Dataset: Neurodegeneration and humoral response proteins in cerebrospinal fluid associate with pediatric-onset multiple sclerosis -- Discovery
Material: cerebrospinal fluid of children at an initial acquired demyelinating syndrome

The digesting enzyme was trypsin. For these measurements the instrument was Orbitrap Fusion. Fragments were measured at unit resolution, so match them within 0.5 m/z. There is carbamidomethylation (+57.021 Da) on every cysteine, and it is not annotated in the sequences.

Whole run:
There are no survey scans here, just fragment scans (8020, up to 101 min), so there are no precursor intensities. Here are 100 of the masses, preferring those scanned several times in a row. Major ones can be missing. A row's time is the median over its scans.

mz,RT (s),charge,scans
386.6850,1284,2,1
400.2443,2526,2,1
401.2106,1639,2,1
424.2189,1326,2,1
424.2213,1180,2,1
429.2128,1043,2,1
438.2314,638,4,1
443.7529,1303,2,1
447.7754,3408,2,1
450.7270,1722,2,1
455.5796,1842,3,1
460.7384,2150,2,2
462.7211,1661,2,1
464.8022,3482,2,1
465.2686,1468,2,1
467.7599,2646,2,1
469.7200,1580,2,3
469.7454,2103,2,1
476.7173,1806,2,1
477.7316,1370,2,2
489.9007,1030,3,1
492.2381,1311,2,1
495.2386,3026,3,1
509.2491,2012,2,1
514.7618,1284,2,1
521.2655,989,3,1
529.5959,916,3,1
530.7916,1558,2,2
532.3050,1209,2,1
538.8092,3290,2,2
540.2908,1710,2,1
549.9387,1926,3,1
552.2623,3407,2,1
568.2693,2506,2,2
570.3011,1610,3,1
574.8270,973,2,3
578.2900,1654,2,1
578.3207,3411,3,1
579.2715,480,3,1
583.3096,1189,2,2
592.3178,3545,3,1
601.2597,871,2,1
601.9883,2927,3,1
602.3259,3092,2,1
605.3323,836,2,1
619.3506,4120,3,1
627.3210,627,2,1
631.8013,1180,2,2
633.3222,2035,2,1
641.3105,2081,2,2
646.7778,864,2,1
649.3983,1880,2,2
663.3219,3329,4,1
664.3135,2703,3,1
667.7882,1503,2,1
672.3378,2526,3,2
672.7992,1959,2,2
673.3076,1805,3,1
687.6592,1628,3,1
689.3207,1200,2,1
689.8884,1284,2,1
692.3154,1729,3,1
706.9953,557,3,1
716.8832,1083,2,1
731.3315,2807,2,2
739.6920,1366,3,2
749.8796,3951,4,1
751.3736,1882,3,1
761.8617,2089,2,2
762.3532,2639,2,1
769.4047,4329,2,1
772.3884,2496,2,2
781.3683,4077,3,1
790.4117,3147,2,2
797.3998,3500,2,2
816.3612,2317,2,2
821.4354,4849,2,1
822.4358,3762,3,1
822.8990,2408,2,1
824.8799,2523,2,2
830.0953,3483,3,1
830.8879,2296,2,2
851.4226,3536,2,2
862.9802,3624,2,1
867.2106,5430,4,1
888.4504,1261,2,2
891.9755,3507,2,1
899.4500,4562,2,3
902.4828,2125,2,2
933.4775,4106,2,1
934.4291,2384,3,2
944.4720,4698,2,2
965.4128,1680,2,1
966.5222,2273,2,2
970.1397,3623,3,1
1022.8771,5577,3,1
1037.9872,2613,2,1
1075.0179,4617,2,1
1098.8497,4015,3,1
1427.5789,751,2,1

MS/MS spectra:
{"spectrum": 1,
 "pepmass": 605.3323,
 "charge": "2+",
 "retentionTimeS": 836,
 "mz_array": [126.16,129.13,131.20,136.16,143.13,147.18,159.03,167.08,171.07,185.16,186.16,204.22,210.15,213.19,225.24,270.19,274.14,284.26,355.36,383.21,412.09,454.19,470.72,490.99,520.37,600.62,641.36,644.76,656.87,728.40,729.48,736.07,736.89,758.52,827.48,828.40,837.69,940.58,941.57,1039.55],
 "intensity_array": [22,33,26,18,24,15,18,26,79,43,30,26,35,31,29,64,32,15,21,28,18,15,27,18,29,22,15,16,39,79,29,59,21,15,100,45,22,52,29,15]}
Labelled peaks:
y1 147.18
y2 204.22
y6 641.36
y7 728.40
y8 827.48
y9 940.58
y9^2 470.72
y10 1039.55
y10^2 520.37
b2 171.07
b3 270.19
b4 383.21
y1-H2O 129.13
a2 143.13
a4 355.36
y7 M+1 729.48
y8 M+1 828.40
y9 M+1 941.57
Interpretation: VAVIVSNDHAGK
How sure: firm
Protein: IgGFc-binding protein (FCGBP, Q9Y6R7)

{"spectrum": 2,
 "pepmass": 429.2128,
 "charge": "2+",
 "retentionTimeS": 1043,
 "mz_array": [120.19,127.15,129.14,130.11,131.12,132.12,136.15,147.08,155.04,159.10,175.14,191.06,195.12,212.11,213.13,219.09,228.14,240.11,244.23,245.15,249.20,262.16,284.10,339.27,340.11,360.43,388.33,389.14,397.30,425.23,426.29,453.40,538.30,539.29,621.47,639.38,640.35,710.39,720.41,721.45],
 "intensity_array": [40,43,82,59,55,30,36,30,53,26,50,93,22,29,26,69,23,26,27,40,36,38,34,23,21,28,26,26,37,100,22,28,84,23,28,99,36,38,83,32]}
Labelled peaks:
y1 175.14
y2 262.16
y3 425.23
y4 538.30
y5 639.38
y6 710.39
b2 219.09
y2-H2O 244.23
a1 120.19
a2 191.06
Imm-Y 136.15
y3 M+1 426.29
y4 M+1 539.29
y5 M+1 640.35
Interpretation: M(+15.99)ATLYSR
How sure: firm
Protein: Prostaglandin-H2 D-isomerase (PTGDS, P41222)

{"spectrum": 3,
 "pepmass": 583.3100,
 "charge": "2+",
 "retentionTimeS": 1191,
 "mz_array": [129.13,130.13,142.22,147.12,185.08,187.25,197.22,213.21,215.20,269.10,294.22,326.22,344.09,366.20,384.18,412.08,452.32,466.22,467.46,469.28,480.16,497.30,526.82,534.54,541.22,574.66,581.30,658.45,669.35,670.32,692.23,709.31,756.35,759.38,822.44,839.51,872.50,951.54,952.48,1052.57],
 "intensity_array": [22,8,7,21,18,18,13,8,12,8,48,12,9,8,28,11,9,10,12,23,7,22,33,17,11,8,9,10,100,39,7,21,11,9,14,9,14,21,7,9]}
Labelled peaks:
y1 147.12
y2 294.22
y4 466.22
y5 581.30
y6 709.31
y7 822.44
y7^2 412.08
y8 951.54
y9 1052.57
y9^2 526.82
b2 215.20
b3 344.09
b8 872.50
y1-H2O 129.13
y6-NH3 692.23
b2-H2O 197.22
b3-H2O 326.22
a2 187.25
y8 M+1 952.48
Interpretation: ITEIKDGDFK
How sure: firm
Protein: Decorin (DCN, P07585)

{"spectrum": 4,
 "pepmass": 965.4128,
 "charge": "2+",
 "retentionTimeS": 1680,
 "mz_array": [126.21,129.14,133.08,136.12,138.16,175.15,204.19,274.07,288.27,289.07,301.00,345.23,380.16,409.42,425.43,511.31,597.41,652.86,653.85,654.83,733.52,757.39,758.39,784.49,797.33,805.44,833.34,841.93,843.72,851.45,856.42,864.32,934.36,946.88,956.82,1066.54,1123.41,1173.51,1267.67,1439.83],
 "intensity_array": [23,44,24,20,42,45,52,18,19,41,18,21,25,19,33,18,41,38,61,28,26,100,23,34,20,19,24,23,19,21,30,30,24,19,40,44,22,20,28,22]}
Labelled peaks:
y2 288.27
y3 425.43
y5 597.41
y6 757.39
y7 856.42
y9 1066.54
y10 1123.41
y12 1267.67
y14 1439.83
y15^2 784.49
b9 864.32
b12 1173.51
b3-H2O 345.23
y1 or a2 175.15
prec-H2O^2 956.82
y6 M+1 758.39
Interpretation: DSCQGDSGGPLVCGDHLR
How sure: firm
Protein: Kallikrein-6 (KLK6, Q92876)

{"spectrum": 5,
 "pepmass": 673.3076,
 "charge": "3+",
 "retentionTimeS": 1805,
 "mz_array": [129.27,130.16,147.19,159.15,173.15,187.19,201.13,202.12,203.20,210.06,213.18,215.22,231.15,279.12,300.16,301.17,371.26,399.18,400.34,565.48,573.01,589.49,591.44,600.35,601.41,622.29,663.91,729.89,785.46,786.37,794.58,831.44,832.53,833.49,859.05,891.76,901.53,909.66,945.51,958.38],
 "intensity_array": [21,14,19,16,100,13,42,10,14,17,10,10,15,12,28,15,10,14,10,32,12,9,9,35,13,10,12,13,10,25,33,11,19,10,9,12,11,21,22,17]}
Labelled peaks:
y1 147.19
y5 600.35
y7 786.37
y8 901.53
y9 958.38
y13^2 729.89
y14^2 794.58
y15^2 859.05
y16^2 909.66
b2 201.13
y3-H2O 371.26
y14-H2O^2 785.46
a2 173.15
y10^2 or y15^3 573.01
Imm-W 159.15
y5 M+1 601.41
Interpretation: SLTEEAENWGDGEPNNKK
How sure: firm
Protein: L-selectin (SELL, P14151)

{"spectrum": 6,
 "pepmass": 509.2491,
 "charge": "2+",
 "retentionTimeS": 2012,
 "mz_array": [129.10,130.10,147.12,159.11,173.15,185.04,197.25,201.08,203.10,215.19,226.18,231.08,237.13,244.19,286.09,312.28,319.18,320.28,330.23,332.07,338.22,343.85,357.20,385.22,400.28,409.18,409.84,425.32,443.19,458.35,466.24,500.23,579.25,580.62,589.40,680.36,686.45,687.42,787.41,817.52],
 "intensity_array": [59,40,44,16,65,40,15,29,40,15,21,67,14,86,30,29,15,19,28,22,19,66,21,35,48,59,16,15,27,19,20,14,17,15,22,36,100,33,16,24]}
Labelled peaks:
y1 147.12
y2 244.19
y3 357.20
y4 458.35
y5 589.40
y6 686.45
y6^2 343.85
y7 787.41
b2 231.08
b3 332.07
y1-H2O 129.10
y2-H2O 226.18
a2 203.10
prec-H2O^2 500.23
y6 M+1 687.42
Interpretation: DDTPMTLPK
How sure: firm
Protein: Amyloid beta precursor like protein 1 (APLP1, P51693)

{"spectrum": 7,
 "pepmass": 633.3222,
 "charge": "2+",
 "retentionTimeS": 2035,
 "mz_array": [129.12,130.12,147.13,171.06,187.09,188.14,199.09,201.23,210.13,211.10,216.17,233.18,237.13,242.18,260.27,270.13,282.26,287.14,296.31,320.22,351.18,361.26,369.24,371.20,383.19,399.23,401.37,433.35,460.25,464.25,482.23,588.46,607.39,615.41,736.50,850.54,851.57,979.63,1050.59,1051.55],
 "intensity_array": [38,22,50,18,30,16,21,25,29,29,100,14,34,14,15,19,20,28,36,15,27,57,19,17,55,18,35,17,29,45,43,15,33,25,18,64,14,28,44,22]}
Labelled peaks:
y1 147.13
y2 260.27
y3 361.26
y4 460.25
y5 607.39
y6 736.50
y7 850.54
y8 979.63
y9 1050.59
b2 216.17
b3 287.14
y1-H2O 129.12
y2-H2O 242.18
b2-NH3 199.09
b3-NH3 270.13
b4-NH3 399.23
y7 M+1 851.57
y9 M+1 1051.55
Interpretation: TNAENEFVTIK
How sure: firm
Protein: Keratin, type II cytoskeletal 1 (KRT1, P04264) (or a close relative), a common contaminant

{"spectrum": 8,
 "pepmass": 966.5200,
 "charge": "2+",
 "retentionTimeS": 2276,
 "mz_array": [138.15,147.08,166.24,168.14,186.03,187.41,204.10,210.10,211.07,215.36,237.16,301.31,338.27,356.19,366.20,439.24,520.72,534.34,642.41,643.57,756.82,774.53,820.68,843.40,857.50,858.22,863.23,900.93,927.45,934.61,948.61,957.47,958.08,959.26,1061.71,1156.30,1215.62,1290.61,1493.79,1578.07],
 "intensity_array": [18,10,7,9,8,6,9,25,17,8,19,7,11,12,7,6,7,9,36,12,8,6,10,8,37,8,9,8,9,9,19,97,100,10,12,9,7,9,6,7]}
Labelled peaks:
y7 820.68
y9 1061.71
y13 1493.79
b3 338.27
b4 439.24
b7 756.82
y6-H2O 642.41
y11-H2O 1215.62
y14-NH3 1578.07
y15-H2O^2 857.50
b5-H2O 534.34
a8 843.40
prec-H2O^2 957.47
y6-H2O M+1 643.57
Interpretation: SLHTLFGDKLCTVATLR
How sure: good
Protein: Albumin (ALB, P02768)

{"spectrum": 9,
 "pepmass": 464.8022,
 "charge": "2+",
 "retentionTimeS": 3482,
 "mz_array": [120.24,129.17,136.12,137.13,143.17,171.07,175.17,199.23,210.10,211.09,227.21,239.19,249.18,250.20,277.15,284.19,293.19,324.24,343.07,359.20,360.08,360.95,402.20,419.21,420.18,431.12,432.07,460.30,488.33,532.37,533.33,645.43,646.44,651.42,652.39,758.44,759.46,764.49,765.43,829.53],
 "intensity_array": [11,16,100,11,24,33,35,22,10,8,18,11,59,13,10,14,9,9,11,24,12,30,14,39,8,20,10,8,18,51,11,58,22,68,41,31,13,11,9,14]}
Labelled peaks:
y1 175.17
y3 419.21
y4 532.37
y5 645.43
y6 758.44
y7 829.53
b2 171.07
b3 284.19
y3-NH3 402.20
a2 143.17
y3 M+1 420.18
y4 M+1 533.33
y5 M+1 646.44
y6 M+1 759.46
Interpretation: VAIIIPFR
How sure: tentative
Other candidates: VAILIPFR (tentative)
Mass alone cannot separate the I and L versions.
Protein: Beta-1,4-galactosyltransferase 1 (B4GALT1, P15291) (or a close relative)

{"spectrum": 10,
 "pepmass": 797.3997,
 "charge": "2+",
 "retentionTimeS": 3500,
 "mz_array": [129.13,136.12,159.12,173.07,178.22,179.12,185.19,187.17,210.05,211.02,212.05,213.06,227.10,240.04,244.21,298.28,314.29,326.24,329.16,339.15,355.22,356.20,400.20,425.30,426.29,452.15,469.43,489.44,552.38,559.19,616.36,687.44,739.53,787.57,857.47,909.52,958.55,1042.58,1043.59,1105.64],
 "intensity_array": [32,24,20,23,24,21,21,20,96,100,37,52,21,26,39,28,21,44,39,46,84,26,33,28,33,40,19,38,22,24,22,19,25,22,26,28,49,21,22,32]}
Labelled peaks:
y4 400.20
y6 616.36
y7 687.44
y9 857.47
y10 958.55
y11 1105.64
b2 213.06
b3 326.24
b4 489.44
a2 185.19
a3 298.28
Imm-Y 136.12
Interpretation: DPIYFTGLASEPGAR
How sure: firm
Protein: Sortilin (SORT1, Q99523)

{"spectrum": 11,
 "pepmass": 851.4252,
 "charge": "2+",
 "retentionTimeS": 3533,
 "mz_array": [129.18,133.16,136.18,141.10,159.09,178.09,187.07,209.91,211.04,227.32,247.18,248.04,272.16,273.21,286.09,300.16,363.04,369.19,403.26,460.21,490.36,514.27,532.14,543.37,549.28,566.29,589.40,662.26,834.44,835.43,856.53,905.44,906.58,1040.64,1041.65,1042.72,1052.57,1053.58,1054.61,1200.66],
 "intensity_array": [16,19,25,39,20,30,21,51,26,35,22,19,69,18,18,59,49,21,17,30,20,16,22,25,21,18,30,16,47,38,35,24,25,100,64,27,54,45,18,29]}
Labelled peaks:
y4 490.36
y5 589.40
y8 856.53
y10 1040.64
b2 300.16
b3 460.21
b5 662.26
y2 or a2 272.16
Imm-W 159.09
y10 M+1 1041.65
Interpretation: IWCSDPSPGIVAFPR
How sure: firm
Protein: BDNF/NT-3 growth factors receptor (NTRK2, Q16620)

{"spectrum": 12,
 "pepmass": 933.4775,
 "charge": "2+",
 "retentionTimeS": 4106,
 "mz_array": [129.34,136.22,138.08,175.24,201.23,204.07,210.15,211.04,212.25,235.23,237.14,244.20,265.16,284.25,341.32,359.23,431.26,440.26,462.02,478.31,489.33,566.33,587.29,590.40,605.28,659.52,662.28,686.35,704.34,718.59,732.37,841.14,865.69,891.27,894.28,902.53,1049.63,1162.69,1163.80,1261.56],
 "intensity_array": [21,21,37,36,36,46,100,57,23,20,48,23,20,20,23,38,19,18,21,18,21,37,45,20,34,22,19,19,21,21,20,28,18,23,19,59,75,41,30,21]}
Labelled peaks:
y1 175.24
y4 489.33
y6 732.37
y8 902.53
y9 1049.63
y10 1162.69
b6 605.28
b7 704.34
b5-H2O 440.26
b7-H2O 686.35
a2 201.23
b6-H2O or y5-NH3 587.29
y10 M+1 1163.80
Interpretation: VEGTAFVIFGIQDGEQR
How sure: good
Protein: Complement C3 (C3, P01024)

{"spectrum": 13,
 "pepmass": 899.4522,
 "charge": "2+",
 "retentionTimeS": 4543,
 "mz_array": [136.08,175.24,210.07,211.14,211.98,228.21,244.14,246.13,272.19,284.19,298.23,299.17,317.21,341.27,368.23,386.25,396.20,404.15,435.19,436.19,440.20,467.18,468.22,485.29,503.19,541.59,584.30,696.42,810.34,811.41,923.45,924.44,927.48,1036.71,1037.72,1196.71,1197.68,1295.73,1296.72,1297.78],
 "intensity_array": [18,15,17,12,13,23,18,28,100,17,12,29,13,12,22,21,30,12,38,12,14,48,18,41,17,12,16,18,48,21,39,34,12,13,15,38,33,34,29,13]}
Labelled peaks:
y1 175.24
y2 272.19
y3 435.19
y5 696.42
y6 810.34
y7 923.45
y8 1036.71
y9 1196.71
y10 1295.73
b3 246.13
b4 317.21
b5 404.15
b6 503.19
b3-H2O 228.21
b4-H2O 299.17
b5-H2O 386.25
b6-H2O 485.29
b7-H2O 584.30
Imm-Y 136.08
y3 M+1 436.19
y6 M+1 811.41
y9 M+1 1197.68
y10 M+1 1296.72
Interpretation: SGTASVVCLLNNFYPR
How sure: firm
Protein: Immunoglobulin kappa light chain (P0DOX7) (or a close relative)

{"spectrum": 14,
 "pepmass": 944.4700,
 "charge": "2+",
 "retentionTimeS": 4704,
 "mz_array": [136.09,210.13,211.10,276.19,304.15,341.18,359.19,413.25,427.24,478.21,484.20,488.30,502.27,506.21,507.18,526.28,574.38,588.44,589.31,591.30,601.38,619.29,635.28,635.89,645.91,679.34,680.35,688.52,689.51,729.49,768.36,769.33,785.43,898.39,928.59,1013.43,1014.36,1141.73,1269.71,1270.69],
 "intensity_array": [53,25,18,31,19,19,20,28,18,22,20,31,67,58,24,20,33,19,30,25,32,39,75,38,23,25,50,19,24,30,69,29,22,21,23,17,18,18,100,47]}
Labelled peaks:
y2 276.19
y4 502.27
y8 928.59
y11 1269.71
y11^2 635.28
b4 359.19
b5 506.21
b6 619.29
y4-H2O 484.20
b4-H2O 341.18
b5-H2O 488.30
b6-H2O 601.38
a5 478.21
a6 591.30
a7 688.52
b5 M+1 507.18
y11 M+1 1270.69
Interpretation: SDVGFLPPFPTLDPEEK
How sure: good
Protein: Afamin (AFM, P43652)

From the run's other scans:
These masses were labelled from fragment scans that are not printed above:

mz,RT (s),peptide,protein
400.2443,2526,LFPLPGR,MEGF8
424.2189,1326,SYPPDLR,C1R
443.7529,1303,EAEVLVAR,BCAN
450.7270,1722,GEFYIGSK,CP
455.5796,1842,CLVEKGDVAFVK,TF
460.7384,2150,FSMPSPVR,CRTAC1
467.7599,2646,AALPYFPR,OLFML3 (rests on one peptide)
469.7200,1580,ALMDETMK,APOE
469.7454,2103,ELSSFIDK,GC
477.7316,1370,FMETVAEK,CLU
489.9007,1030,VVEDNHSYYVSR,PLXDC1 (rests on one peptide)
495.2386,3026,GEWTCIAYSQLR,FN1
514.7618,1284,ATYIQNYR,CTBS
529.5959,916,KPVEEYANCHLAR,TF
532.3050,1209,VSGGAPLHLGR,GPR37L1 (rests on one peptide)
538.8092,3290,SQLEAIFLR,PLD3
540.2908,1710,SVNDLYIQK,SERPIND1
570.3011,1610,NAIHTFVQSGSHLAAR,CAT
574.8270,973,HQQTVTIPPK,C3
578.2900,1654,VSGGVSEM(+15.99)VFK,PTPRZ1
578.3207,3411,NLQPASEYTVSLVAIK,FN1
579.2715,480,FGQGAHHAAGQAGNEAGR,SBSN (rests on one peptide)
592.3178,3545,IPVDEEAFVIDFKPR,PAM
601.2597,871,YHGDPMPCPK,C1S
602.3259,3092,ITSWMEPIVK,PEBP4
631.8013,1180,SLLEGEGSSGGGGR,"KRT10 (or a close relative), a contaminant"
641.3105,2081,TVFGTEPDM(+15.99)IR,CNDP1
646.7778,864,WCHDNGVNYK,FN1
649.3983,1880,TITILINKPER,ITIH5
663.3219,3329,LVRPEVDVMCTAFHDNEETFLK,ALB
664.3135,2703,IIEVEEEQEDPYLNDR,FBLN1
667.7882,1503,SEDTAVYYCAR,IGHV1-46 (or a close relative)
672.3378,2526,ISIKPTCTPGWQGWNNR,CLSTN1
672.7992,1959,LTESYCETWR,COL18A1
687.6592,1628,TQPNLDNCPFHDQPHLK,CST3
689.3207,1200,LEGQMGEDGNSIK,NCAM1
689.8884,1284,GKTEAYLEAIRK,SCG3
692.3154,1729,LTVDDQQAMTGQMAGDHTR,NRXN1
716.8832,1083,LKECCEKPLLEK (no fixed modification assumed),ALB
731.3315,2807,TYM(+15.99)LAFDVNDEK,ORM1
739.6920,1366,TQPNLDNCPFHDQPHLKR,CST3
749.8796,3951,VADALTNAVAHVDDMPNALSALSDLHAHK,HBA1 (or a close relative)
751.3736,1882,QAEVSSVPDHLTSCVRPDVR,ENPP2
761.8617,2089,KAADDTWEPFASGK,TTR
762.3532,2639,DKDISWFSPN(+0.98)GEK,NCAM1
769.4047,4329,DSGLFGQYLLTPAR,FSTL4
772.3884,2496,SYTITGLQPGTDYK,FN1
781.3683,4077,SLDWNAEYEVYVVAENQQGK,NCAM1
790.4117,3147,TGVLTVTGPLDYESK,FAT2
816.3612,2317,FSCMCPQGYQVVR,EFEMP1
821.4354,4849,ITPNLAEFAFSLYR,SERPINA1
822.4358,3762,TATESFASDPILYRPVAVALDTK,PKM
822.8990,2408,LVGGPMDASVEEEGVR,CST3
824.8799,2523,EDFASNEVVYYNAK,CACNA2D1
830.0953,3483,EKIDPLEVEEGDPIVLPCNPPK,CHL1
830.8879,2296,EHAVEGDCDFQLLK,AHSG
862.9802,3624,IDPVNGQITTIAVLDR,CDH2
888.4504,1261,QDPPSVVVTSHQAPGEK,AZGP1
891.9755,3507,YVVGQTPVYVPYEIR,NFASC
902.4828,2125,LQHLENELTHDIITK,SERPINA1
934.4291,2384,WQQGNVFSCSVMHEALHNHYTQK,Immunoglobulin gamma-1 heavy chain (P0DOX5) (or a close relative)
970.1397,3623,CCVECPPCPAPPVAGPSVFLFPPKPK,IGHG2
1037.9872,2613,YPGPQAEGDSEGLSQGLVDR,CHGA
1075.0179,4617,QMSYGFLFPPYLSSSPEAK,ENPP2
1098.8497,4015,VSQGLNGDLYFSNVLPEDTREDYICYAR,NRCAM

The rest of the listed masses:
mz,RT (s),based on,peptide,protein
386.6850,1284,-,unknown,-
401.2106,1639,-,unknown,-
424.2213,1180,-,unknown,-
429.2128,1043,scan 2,M(+15.99)ATLYSR,PTGDS
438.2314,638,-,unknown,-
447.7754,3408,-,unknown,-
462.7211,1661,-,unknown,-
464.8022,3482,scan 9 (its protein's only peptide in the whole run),VAIIIPFR (I or L uncertain),B4GALT1 (or a close relative) (rests on one peptide)
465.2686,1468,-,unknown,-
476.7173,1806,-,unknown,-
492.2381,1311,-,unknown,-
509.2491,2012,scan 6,DDTPMTLPK,APLP1
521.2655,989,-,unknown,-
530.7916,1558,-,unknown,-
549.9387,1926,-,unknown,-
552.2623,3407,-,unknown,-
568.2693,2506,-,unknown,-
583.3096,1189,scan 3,ITEIKDGDFK,DCN
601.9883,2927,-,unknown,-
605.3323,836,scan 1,VAVIVSNDHAGK,FCGBP
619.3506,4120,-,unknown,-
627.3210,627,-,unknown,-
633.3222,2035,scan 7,TNAENEFVTIK,"KRT1 (or a close relative), a contaminant"
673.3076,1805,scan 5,SLTEEAENWGDGEPNNKK,SELL
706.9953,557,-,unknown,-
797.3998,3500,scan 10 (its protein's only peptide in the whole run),DPIYFTGLASEPGAR,SORT1 (rests on one peptide)
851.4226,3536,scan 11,IWCSDPSPGIVAFPR,NTRK2
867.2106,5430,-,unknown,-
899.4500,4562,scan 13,SGTASVVCLLNNFYPR,Immunoglobulin kappa light chain (P0DOX7) (or a close relative)
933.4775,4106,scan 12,VEGTAFVIFGIQDGEQR,C3
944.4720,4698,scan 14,SDVGFLPPFPTLDPEEK,AFM
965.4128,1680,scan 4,DSCQGDSGGPLVCGDHLR,KLK6
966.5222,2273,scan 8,SLHTLFGDKLCTVATLR,ALB
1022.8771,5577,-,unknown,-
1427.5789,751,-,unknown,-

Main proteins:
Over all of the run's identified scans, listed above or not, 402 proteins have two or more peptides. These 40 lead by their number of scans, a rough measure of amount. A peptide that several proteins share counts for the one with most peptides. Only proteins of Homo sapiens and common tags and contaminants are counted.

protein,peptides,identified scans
"Albumin (ALB, P02768)",88,966
"Serotransferrin (TF, P02787)",59,201
Immunoglobulin gamma-1 heavy chain (P0DOX5),27,191
"Complement C3 (C3, P01024)",96,162
"Hemoglobin subunit alpha (HBA1, P69905)",13,140
"Alpha-2-macroglobulin (A2M, P01023)",66,120
"Hemoglobin subunit beta (HBB, P68871)",21,117
Immunoglobulin kappa light chain (P0DOX7),13,108
"Fibronectin (FN1, P02751)",66,98
"Alpha-1-antitrypsin (SERPINA1, P01009)",37,91
"Prostaglandin-H2 D-isomerase (PTGDS, P41222)",7,80
"Secretogranin-1 (CHGB, P05060)",36,65
"Complement C4-B (C4B, P0C0L5)",46,60
"Cystatin-C (CST3, P01034)",10,59
"Apolipoprotein E (APOE, P02649)",24,58
"Complement factor H (CFH, P08603)",38,56
"Neural cell adhesion molecule L1-like protein (CHL1, O00533)",36,54
"Contactin-1 (CNTN1, Q12860)",38,52
"Hemopexin (HPX, P02790)",23,49
"Ceruloplasmin (CP, P00450)",36,48
"Neuronal cell adhesion molecule (NRCAM, Q92823)",30,45
"Gelsolin (GSN, P06396)",26,45
"Autotaxin (ENPP2, Q13822)",30,44
"SPARC-like protein 1 (SPARCL1, Q14515)",24,43
"Calsyntenin-1 (CLSTN1, O94985)",28,42
"Clusterin (CLU, P10909)",21,41
"Antithrombin-III (SERPINC1, P01008)",23,38
"Angiotensinogen (AGT, P01019)",17,38
"Immunoglobulin heavy constant mu (IGHM, P01871)",17,38
"Keratin, type II cytoskeletal 1 (KRT1, P04264), a common contaminant",27,36
"Keratin, type I cytoskeletal 10 (KRT10, P13645), a common contaminant",25,36
"Amyloid-beta precursor protein (APP, P05067)",22,36
"Transthyretin (TTR, P02766)",12,36
"Beta-Ala-His dipeptidase (CNDP1, Q96KN2)",23,33
"Vitamin D-binding protein (GC, P02774)",21,33
"Neural cell adhesion molecule 1 (NCAM1, P13591)",19,33
"Fibulin-1 (FBLN1, P23142)",21,31
"Contactin-2 (CNTN2, Q02246)",26,30
"Complement factor B (CFB, P00751)",24,30
"Apolipoprotein A-I (APOA1, P02647)",20,30